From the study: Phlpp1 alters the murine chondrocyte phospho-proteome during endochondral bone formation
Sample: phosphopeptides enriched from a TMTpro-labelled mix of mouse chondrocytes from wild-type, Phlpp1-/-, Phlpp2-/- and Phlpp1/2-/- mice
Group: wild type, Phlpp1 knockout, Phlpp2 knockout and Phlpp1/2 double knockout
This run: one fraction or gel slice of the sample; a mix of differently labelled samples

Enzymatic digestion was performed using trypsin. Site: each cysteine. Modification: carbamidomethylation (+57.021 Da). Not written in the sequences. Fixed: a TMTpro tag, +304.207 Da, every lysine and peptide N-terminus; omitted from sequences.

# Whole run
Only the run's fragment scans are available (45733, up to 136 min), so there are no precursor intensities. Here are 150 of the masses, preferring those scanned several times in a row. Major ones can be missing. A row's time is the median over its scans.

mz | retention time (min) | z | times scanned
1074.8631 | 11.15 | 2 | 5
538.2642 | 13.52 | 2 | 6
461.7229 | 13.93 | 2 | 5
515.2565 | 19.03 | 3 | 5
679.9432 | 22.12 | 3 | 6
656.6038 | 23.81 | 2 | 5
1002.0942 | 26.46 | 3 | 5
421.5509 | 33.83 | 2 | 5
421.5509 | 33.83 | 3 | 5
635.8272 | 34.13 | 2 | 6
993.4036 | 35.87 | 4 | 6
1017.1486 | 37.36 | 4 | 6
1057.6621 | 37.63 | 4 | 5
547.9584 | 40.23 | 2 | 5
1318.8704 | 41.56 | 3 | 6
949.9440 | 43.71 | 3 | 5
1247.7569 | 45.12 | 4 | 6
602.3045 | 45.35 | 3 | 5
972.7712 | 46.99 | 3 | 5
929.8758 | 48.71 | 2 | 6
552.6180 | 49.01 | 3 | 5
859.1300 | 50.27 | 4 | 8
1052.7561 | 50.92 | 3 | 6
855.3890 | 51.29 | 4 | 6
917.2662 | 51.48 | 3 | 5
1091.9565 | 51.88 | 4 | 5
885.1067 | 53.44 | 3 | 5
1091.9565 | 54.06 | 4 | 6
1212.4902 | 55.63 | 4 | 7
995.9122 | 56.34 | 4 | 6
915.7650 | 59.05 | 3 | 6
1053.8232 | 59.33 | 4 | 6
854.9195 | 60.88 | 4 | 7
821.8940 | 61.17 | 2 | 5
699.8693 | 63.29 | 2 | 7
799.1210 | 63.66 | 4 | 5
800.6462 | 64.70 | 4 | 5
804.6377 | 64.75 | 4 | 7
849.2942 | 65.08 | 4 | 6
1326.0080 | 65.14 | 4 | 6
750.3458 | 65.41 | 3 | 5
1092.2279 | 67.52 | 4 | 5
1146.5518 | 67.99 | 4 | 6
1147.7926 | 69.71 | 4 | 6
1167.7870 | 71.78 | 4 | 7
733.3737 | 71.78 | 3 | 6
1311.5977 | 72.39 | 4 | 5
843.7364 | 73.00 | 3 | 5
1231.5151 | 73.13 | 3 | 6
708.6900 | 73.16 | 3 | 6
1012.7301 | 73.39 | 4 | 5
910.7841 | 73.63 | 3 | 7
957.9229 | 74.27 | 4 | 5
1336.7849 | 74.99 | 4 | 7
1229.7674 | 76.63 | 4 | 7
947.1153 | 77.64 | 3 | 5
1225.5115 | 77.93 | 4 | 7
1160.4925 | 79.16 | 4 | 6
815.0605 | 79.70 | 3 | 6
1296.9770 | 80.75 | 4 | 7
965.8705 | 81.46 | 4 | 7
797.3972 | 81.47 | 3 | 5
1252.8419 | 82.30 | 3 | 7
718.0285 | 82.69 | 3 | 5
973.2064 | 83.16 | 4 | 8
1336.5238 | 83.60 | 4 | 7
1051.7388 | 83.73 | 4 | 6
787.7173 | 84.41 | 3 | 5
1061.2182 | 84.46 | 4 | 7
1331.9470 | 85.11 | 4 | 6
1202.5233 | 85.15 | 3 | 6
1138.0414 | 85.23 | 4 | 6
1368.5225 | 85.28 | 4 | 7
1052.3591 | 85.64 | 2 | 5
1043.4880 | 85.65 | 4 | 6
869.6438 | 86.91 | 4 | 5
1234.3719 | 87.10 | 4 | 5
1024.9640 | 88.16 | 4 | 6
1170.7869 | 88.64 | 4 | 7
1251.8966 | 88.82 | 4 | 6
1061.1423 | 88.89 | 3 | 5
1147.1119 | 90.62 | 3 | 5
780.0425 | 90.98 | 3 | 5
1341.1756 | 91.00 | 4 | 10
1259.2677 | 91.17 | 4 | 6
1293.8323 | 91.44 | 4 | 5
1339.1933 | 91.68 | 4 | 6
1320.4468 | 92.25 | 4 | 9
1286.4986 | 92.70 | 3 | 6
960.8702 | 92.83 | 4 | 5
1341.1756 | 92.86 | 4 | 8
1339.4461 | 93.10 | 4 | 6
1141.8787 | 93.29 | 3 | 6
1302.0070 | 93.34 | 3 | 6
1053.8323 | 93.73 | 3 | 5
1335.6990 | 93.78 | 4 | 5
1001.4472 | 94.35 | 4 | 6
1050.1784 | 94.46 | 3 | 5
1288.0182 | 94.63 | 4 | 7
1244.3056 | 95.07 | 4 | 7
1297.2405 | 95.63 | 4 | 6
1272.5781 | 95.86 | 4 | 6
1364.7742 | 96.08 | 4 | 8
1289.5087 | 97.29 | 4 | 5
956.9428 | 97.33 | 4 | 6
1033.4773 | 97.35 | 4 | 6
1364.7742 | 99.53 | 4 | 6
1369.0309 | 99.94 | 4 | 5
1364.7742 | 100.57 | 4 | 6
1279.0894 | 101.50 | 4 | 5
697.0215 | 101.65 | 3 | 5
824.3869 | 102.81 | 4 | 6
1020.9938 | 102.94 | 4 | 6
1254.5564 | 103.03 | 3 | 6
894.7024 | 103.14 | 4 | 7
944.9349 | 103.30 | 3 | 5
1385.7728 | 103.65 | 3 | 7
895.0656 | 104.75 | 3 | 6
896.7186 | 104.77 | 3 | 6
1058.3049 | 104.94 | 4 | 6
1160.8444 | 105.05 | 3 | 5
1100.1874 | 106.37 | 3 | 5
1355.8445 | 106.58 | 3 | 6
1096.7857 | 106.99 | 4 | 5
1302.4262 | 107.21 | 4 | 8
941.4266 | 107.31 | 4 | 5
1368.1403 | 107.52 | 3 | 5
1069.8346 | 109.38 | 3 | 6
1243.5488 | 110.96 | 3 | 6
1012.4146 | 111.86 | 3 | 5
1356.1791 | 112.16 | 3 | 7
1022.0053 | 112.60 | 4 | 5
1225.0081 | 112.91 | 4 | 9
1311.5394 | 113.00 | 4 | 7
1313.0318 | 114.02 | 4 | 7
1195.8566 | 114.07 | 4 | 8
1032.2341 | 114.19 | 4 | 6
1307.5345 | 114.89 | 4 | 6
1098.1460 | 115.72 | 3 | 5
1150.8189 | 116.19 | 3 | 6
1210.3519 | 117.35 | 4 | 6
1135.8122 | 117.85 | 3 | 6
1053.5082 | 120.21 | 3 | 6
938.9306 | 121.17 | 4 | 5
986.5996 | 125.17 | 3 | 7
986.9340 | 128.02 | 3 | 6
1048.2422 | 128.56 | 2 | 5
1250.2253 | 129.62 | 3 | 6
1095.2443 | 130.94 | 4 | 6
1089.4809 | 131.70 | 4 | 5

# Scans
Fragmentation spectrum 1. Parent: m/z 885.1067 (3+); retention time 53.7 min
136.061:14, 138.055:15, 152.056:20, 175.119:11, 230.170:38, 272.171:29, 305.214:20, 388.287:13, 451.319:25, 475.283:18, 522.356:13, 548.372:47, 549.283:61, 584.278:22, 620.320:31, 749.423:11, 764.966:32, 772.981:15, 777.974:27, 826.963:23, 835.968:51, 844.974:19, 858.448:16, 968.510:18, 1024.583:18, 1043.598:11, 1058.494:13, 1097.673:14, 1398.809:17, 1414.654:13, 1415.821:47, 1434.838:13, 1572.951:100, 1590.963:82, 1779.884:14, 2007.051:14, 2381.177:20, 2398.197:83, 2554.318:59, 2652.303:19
Fragment annotation:
y1	451.319
y2	522.356
b2	549.283
b3	620.320
b7	1058.494
y8-98(2+)	749.423
y12-98(2+)	968.510
y13-98	2007.051
tag ion	305.214
Suggested sequence: EDAPPEDKESES(ph)EAK (prob. 65%); else EDAPPEDKES(ph)ESEAK (prob. 25%)

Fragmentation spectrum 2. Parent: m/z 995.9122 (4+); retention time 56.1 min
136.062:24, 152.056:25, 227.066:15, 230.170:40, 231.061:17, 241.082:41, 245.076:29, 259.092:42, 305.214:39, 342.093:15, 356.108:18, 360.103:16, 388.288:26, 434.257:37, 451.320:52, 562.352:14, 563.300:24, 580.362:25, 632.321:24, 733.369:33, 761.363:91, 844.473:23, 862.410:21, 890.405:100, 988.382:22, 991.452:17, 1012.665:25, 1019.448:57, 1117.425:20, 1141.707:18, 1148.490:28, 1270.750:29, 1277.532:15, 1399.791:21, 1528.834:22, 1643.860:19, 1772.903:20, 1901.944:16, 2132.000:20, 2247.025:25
Fragment annotation:
y1	451.320
y2	580.362
y3	1012.665
y4	1141.707
y5	1270.750
y6	1399.791
y7	1528.834
y8	1643.860
y9	1772.903
y10	1901.944
y12	2132.000
y13	2247.025
b1	434.257
b2	563.300
b5	988.382
b6	1117.425
y2-18	562.352
b3-98	632.321
b4-98	761.363
b5-98	890.405
b6-98	1019.448
b7-98	1148.490
b8-98	1277.532
internal-ED-18	227.066
internal-DD	231.061
internal-EE-18	241.082
internal-ED	245.076
internal-EE	259.092
internal-EDD-18	342.093
internal-EDD	360.103
tag ion	305.214
Suggested sequence: EES(ph)EEEEEDDEDDDEEDEEEEKEK (prob. 99%)

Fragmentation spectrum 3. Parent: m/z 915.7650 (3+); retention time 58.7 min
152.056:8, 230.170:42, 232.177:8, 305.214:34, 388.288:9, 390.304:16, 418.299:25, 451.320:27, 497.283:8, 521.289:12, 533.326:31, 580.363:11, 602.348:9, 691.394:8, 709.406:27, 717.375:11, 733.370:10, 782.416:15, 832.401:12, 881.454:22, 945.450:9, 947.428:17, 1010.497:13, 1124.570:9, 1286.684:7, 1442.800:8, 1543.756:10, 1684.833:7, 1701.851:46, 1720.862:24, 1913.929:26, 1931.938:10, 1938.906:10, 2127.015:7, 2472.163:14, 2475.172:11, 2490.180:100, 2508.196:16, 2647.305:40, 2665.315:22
Fragment annotation:
y1	451.320
y2	580.363
y3	709.406
y5	881.454
y6	1010.497
y7	1442.800
b1	418.299
b2	533.326
y3-18	691.394
b3-98	602.348
b4-98	717.375
b5-98	832.401
b6-98	947.428
b12-98	1938.906
a1	390.304
tag ion	305.214
Suggested sequence: IDS(ph)DDDEEKEGDEEK (prob. 99%)

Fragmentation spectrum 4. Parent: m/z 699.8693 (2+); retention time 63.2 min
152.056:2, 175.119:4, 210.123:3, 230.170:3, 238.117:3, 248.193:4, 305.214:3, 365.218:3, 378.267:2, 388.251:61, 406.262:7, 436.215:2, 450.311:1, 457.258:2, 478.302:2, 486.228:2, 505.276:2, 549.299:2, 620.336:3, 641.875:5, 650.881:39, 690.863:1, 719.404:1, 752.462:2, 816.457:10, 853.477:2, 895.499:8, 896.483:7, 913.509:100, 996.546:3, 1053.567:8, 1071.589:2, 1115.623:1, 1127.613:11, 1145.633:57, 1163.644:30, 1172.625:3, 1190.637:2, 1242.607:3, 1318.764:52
Fragment annotation:
y1	175.119
y4	436.215
y5	549.299
y6	620.336
y7	719.404
y8	816.457
y9	913.509
y9(2+)	457.258
b1	486.228
y9-18	895.499
y9-17	896.483
b5-98	752.462
p-98(2+)	650.881
p-18(2+)	690.863
internal-PPVA	365.218
internal-PPVAL	478.302
tag ion	305.214
Suggested sequence: T(ph)PPVALSSSR (prob. 99%)

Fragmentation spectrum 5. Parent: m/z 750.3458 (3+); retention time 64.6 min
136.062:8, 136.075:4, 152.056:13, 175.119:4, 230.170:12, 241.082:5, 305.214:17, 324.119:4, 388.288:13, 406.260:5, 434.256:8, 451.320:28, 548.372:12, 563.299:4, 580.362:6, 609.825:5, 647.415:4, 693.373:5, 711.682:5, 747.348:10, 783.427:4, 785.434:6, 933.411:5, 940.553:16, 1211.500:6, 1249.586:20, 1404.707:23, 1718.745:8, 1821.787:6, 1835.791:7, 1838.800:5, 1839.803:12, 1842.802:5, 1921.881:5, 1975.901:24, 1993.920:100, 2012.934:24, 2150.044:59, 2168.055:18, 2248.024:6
Fragment annotation:
y1	451.320
y4(2+)	406.260
y5	940.553
y7(2+)	609.825
y9	1404.707
b1	434.256
b2	563.299
y3-17	647.415
b4-98	747.348
b6-98	933.411
b8-98	1211.500
imm Y	136.075
tag ion	305.214
Suggested sequence: EES(ph)DGEYDEFGRK (prob. 99%)

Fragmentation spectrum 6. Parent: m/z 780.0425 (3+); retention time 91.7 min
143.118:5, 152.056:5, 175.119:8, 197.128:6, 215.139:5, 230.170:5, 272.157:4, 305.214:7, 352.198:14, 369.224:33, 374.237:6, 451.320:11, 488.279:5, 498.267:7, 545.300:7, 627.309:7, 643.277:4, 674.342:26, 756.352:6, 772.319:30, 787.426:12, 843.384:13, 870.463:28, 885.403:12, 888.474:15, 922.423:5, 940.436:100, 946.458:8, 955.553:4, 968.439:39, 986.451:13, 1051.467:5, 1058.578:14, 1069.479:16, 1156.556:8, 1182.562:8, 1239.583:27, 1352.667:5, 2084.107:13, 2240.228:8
Fragment annotation:
y1	175.119
y3	369.224
y4	498.267
y5	627.309
y6	756.352
y7	843.384
y8	940.436
y9	1069.479
y10	1182.562
y11	1239.583
y12	1352.667
b4	643.277
b5	772.319
b6	885.403
b7	986.451
b9	1156.556
y3-17	352.198
y8-18	922.423
y9-18	1051.467
b3-98	488.279
b4-98	545.300
b5-98	674.342
b6-98	787.426
b7-98	888.474
b7-18	968.439
b9-98	1058.578
internal-LT-18	197.128
internal-LT	215.139
tag ion	305.214
Suggested sequence: S(ph)GGGELTLGLEPSEEEPPR (prob. 99%)

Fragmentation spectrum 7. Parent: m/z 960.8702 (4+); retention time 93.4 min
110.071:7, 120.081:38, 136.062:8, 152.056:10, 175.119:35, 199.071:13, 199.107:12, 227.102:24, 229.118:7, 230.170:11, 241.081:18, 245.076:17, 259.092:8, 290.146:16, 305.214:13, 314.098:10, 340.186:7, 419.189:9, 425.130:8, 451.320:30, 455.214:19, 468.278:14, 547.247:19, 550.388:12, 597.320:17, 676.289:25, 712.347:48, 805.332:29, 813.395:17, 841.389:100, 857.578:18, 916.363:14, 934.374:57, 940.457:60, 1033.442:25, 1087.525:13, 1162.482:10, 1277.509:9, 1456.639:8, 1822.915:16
Fragment annotation:
y1	175.119
y2	290.146
y3	419.189
y4	547.247
y5	676.289
y6	805.332
y7	934.374
y8	1033.442
y9	1162.482
y10	1277.509
b1	468.278
b2	597.320
b3	712.347
b4	841.389
b5	940.457
b6	1087.525
y7-18	916.363
a4	813.395
internal-EP-28	199.107
internal-EP	227.102
internal-EV	229.118
internal-EE-18	241.081
internal-ED	245.076
internal-EE	259.092
internal-PEL	340.186
internal-PELD	455.214
imm F	120.081
tag ion	305.214
Suggested sequence: YEDEVFGDS(ph)EPELDEES(ph)EDEVEEEQEDR (prob. 99%)

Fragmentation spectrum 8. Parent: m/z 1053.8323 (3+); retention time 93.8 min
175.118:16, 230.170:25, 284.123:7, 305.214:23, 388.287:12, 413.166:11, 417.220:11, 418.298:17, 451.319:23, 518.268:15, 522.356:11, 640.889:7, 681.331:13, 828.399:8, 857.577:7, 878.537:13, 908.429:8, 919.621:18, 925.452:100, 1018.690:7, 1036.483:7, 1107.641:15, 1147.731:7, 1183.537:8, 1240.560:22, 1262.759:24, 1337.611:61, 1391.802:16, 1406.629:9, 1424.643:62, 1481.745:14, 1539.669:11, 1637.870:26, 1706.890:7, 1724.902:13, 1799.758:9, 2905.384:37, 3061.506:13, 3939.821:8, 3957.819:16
Fragment annotation:
y1	175.118
y4	417.220
y5	518.268
y6	681.331
y7	828.399
y8	925.452
y10	1183.537
y11	1240.560
y12	1337.611
y13	1424.643
y14	1539.669
y16	1799.758
b1	418.298
y8-17	908.429
y9-18	1036.483
y13-18	1406.629
b3-98	919.621
b4-98	1018.690
b5-98	1147.731
b6-98	1262.759
b7-98	1391.802
b9-98	1637.870
b10-98	1724.902
internal-PGE	284.123
internal-PGEE	413.166
tag ion	305.214
Suggested sequence: LKS(ph)VEDEMDSPGEEPFYTGQGR (prob. 99%)

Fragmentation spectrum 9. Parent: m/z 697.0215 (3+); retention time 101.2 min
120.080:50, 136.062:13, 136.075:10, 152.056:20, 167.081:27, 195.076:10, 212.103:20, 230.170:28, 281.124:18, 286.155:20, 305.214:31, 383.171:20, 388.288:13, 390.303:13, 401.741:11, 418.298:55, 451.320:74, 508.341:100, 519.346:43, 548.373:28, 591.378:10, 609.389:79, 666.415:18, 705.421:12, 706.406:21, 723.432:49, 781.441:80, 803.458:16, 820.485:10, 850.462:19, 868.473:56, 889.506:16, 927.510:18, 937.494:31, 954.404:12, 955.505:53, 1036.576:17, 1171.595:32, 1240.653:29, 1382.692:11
Fragment annotation:
y1	451.320
y2	508.341
y3	609.389
y4	723.432
y5	820.485
b1	418.298
b2	519.346
b3	666.415
b4	781.441
b5	868.473
b6	955.505
y3-18	591.378
y4-18	705.421
y4-17	706.406
y5-17	803.458
y5-18(2+)	401.741
y6-98	889.506
y7-98	1036.576
b5-18	850.462
b6-18	937.494
b8-98	1171.595
b10-98	1382.692
a1	390.303
a6	927.510
internal-PN	212.103
imm F	120.080
tag ion	305.214
Suggested sequence: LTFDSSFS(ph)PNTGK (prob. 99%)

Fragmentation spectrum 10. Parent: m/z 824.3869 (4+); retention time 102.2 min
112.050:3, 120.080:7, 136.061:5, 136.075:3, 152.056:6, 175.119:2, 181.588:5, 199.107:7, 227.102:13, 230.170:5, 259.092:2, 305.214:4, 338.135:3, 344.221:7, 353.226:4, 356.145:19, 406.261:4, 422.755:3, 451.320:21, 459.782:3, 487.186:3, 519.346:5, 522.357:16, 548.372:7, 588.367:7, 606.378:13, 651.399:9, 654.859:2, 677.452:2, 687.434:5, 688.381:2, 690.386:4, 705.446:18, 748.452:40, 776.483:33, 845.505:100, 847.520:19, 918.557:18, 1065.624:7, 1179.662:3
Fragment annotation:
y1	451.320
y2	522.357
y3	651.399
y4	748.452
y5	845.505
b1	406.261
b2	519.346
b3	606.378
b4	705.446
b5	776.483
b6	847.520
b7	918.557
b8	1065.624
b9	1179.662
b3-18	588.367
b4-18	687.434
a4	677.452
internal-EP-28	199.107
internal-EP	227.102
internal-EE	259.092
internal-EPE-18	338.135
internal-EPE	356.145
internal-PEEM	487.186
imm F	120.080
tag ion	305.214
Suggested sequence: TLSVAAAFNEDEDS(ph)EPEEMPPEAK (prob. 99%)

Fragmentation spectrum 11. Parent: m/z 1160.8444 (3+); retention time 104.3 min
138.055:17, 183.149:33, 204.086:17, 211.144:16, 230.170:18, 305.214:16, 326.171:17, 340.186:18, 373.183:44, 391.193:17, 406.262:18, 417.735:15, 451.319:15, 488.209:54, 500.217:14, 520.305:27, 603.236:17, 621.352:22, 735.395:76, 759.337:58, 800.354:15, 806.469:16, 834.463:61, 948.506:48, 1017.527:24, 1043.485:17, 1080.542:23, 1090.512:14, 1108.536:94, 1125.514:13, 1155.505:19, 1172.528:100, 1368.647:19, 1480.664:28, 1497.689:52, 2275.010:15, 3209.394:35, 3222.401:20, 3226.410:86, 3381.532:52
Fragment annotation:
b1	406.262
b2	520.305
b3	621.352
b4	735.395
b5	834.463
b6	948.506
b7	1108.536
y3-98	373.183
y4-98	488.209
y5-98	603.236
y6-98	759.337
y10-98	1172.528
y13-98	1497.689
y19-98	2275.010
a5	806.469
a7	1080.542
internal-PI-28	183.149
internal-PI	211.144
internal-PLD	326.171
internal-PIE	340.186
internal-CPIE	500.217
tag ion	305.214
Suggested sequence: TNTNVNCPIECFMPLDVQADRDDS(ph)RE (prob. 99%)

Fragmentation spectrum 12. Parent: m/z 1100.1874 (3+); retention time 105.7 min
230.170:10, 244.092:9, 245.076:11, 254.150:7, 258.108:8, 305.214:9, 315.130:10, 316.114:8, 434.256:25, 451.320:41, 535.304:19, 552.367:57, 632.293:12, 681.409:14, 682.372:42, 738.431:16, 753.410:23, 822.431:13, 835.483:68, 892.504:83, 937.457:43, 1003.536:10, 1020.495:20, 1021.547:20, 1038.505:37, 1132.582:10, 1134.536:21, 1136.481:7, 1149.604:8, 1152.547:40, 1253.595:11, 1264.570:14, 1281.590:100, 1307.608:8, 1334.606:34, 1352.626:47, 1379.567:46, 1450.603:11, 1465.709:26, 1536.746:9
Fragment annotation:
y1	451.320
y2	552.367
y3	681.409
y4	738.431
y5	835.483
y6	892.504
y7	1021.547
y8	1149.604
b1	434.256
b2	535.304
b3	682.372
b4	753.410
b7	1136.481
b9	1379.567
b10	1450.603
y7-18	1003.536
y21-18(2+)	1264.570
b5-98	822.431
b6-98	937.457
b7-98	1038.505
b8-98	1152.547
b9-98	1281.590
b10-98	1352.626
b11-98	1465.709
b12-98	1536.746
internal-NE	244.092
internal-DE	245.076
internal-QE	258.108
internal-NEA	315.130
internal-DEA	316.114
tag ion	305.214
Suggested sequence: ETFAS(ph)DTNEALASLDEAQEGPGETK (prob. 65%); else ETFASDT(ph)NEALASLDEAQEGPGETK (prob. 30%)

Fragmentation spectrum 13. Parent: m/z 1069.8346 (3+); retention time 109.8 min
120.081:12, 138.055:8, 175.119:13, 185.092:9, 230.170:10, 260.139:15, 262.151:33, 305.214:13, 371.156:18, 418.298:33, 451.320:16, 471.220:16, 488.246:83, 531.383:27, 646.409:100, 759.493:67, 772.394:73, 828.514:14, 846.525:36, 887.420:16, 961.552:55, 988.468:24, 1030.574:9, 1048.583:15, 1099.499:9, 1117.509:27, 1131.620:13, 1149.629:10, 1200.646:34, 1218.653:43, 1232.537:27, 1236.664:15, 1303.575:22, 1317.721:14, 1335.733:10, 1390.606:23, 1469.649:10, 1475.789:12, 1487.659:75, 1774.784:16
Fragment annotation:
y1	175.119
y2	262.151
y4	488.246
y7	772.394
y8	887.420
y9	988.468
y10	1117.509
y11	1232.537
y12	1303.575
y13	1390.606
y14	1487.659
b1	418.298
b2	531.383
b3	646.409
b4	759.493
b5	846.525
b6	961.552
b7	1048.583
b8	1149.629
b9	1236.664
b10	1335.733
y4-17	471.220
y10-18	1099.499
y14-18	1469.649
y17-98	1774.784
b5-18	828.514
b7-18	1030.574
b8-18	1131.620
b9-18	1218.653
b10-18	1317.721
b12-98	1475.789
internal-PS	185.092
internal-PSAD	371.156
imm F	120.081
tag ion	305.214
Suggested sequence: LLDLSDSTSVAS(ph)FPSADETDGNLPESR (prob. 99%)

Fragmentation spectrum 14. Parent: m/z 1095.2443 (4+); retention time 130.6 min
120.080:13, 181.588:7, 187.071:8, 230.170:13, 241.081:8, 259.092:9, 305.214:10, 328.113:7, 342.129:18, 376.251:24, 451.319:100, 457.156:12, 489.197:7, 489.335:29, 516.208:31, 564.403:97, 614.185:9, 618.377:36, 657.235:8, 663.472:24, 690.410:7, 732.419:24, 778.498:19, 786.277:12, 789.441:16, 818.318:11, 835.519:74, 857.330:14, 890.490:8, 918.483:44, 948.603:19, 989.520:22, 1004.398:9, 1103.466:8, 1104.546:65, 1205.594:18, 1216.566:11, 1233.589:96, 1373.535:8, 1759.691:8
Fragment annotation:
y1	451.319
y2	564.403
y3	663.472
y4	778.498
y5	835.519
y6	948.603
b1	376.251
b2	489.335
b3	618.377
b4	732.419
b5	789.441
b6	918.483
b7	989.520
b8	1104.546
b9	1233.589
b9-17	1216.566
a6	890.490
a9	1205.594
internal-GE	187.071
internal-EE-18	241.081
internal-EE	259.092
internal-DEP	342.129
internal-DPED	457.156
internal-PEDF	489.197
imm F	120.080
tag ion	305.214
Suggested sequence: ALENGEADEPS(ph)FS(ph)DPEDFVDDVSEEELLGDVLK (prob. 35%); else ALENGEADEPS(ph)FSDPEDFVDDVS(ph)EEELLGDVLK (prob. 30%); else ALENGEADEPSFS(ph)DPEDFVDDVS(ph)EEELLGDVLK (prob. 25%)

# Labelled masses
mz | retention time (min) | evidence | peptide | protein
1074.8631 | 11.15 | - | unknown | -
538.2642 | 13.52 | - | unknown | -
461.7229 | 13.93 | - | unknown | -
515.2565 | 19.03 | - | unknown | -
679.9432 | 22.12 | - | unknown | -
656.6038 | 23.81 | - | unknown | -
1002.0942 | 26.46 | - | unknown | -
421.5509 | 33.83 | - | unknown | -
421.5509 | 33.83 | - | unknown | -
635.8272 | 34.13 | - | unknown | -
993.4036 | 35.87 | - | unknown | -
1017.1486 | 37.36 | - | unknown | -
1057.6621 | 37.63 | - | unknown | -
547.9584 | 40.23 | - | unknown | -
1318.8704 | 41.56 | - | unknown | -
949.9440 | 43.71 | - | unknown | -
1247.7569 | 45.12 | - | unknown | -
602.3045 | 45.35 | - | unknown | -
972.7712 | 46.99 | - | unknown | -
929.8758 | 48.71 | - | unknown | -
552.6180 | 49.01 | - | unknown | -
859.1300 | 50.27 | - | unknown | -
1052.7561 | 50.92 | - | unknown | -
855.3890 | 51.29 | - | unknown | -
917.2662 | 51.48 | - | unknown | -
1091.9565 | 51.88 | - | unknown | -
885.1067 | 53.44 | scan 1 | EDAPPEDKESES(ph)EAK (site uncertain) | Cds2
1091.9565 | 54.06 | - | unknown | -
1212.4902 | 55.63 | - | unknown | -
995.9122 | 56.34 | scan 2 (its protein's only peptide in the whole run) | EES(ph)EEEEEDDEDDDEEDEEEEKEK | Dek (rests on one peptide)
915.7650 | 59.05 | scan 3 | IDS(ph)DDDEEKEGDEEK | Iws1
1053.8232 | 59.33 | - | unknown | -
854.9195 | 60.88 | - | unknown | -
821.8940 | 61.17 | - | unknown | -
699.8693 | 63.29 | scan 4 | T(ph)PPVALSSSR | Srrm2
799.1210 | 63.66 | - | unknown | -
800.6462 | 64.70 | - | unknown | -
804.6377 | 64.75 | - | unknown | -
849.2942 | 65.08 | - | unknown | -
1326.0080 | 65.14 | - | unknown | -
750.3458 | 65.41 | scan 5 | EES(ph)DGEYDEFGRK | Zranb2
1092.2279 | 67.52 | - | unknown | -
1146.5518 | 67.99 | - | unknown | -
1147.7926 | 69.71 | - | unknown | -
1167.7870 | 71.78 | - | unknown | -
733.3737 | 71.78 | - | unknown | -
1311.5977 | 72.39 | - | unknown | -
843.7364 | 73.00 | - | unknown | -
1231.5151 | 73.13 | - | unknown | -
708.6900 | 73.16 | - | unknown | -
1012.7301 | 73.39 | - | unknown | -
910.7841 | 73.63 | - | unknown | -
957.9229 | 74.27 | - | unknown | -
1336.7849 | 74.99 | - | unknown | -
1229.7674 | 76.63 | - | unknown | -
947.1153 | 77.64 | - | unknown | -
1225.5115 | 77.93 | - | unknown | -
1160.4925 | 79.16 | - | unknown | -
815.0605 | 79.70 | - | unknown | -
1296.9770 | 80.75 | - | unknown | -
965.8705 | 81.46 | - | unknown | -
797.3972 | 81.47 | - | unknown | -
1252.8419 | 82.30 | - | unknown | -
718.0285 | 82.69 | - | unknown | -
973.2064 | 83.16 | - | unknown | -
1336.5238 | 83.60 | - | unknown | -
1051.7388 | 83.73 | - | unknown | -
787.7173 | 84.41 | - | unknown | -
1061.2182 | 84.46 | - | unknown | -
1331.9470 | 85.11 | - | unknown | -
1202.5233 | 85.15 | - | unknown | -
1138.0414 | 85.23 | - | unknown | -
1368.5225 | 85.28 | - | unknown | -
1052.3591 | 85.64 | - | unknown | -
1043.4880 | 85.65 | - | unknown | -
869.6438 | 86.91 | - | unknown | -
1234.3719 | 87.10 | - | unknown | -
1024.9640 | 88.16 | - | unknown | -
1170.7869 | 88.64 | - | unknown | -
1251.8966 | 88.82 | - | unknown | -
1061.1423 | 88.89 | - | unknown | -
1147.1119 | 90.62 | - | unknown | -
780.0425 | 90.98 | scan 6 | S(ph)GGGELTLGLEPSEEEPPR | Erbb2
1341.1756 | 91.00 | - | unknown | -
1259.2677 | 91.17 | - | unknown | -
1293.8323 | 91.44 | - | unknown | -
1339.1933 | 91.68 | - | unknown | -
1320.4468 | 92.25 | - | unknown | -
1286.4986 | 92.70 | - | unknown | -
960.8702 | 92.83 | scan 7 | YEDEVFGDS(ph)EPELDEES(ph)EDEVEEEQEDR | G3bp2
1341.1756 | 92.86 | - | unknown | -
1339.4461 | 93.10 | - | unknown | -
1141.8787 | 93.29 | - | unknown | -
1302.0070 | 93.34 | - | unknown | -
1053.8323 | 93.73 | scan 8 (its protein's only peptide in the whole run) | LKS(ph)VEDEMDSPGEEPFYTGQGR | Nfia (rests on one peptide)
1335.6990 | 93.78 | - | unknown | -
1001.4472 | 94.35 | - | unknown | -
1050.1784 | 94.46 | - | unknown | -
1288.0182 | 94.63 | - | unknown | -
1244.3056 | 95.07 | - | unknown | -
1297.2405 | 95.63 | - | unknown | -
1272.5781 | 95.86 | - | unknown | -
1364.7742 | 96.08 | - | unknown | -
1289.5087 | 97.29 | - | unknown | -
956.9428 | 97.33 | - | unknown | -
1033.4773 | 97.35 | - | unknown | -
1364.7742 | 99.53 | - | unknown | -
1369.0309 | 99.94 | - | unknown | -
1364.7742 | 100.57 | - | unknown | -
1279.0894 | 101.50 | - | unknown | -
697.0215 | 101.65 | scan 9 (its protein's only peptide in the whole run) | LTFDSSFS(ph)PNTGK | Vdac1 (rests on one peptide)
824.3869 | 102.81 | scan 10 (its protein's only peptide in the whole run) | TLSVAAAFNEDEDS(ph)EPEEMPPEAK | Pcnp (rests on one peptide)
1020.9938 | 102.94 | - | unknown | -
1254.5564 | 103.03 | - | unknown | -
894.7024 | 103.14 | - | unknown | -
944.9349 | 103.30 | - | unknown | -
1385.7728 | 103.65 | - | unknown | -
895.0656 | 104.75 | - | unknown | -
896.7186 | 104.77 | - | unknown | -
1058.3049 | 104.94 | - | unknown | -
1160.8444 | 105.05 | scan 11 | TNTNVNCPIECFMPLDVQADRDDS(ph)RE | Fn1
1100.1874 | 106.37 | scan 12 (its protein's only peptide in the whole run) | ETFAS(ph)DTNEALASLDEAQEGPGETK (site uncertain) | Phax (rests on one peptide)
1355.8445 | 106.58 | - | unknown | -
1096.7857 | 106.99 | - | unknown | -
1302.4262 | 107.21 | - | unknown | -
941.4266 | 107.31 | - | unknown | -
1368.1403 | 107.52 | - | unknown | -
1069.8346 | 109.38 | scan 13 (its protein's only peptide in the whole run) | LLDLSDSTSVAS(ph)FPSADETDGNLPESR | Rock1 (rests on one peptide)
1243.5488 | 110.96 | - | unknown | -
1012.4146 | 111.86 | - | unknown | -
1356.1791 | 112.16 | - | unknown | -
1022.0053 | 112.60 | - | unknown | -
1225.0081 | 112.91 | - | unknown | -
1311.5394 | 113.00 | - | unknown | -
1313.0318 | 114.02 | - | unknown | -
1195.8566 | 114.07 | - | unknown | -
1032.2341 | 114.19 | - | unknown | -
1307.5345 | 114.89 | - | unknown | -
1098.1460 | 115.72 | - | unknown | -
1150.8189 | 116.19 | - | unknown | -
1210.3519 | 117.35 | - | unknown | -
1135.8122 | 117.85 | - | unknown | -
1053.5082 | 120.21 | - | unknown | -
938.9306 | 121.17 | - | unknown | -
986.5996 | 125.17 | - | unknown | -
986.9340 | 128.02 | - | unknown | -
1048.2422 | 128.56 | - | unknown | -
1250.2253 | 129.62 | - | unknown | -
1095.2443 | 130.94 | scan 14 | ALENGEADEPS(ph)FS(ph)DPEDFVDDVSEEELLGDVLK (site uncertain) | Eif3b
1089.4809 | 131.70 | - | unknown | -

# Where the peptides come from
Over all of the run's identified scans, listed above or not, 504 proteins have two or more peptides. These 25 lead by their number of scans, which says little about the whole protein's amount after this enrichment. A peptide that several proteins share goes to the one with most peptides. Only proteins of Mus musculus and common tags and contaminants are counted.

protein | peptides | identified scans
Serine/arginine repetitive matrix protein 1 (Srrm1, Q52KI8) | 19 | 199
Serine/arginine repetitive matrix protein 2 (Srrm2, Q8BTI8) | 35 | 131
AHNAK nucleoprotein (Ahnak, E9Q616) | 26 | 70
Serine/arginine-rich splicing factor 6 (Srsf6, Q3TWW8) | 2 | 61
La-related protein 1 (Larp1, Q6ZQ58) | 6 | 49
High mobility group protein HMG-I/HMG-Y (Hmga1, P17095) | 2 | 48
Large ribosomal subunit protein uL10 (Rplp0, P14869) | 2 | 47
Transformer-2 protein homolog beta (Tra2b, P62996) | 4 | 43
Actin, cytoplasmic 2 (Actg1, P63260) (or a close relative) | 6 | 40
Eukaryotic translation initiation factor 3 subunit B (Eif3b, Q8JZQ9) | 3 | 40
Zinc finger CCCH domain-containing protein 18 (Zc3h18, Q0P678) | 7 | 38
Microfibrillar-associated protein 1A (Mfap1a, C0HKD8) | 3 | 38
Serine/arginine-rich splicing factor 10 (Srsf10, Q9R0U0) | 2 | 35
Eukaryotic translation initiation factor 5B (Eif5b, Q05D44) | 9 | 33
Vimentin (Vim, P20152) | 11 | 32
Protein PRRC2A (Prrc2a, Q7TSC1) | 8 | 32
Heat shock protein HSP 90-beta (Hsp90ab1, P11499) | 7 | 32
Band 4.1-like protein 1 (Epb41l1, Q9Z2H5) | 6 | 32
Scaffold attachment factor B1 (Safb, D3YXK2) | 6 | 32
Keratin, type II cytoskeletal 1 (KRT1, P04264, Homo sapiens), a common contaminant | 11 | 31
EH domain-containing protein 2 (Ehd2, Q8BH64) | 3 | 30
Microtubule-associated protein 1B (Map1b, P14873) | 9 | 29
DNA topoisomerase 2-beta (Top2b, Q64511) | 3 | 29
Dedicator of cytokinesis protein 7 (Dock7, Q8R1A4) | 5 | 28
Protein phosphatase inhibitor 2 (Ppp1r2, Q9DCL8) | 2 | 28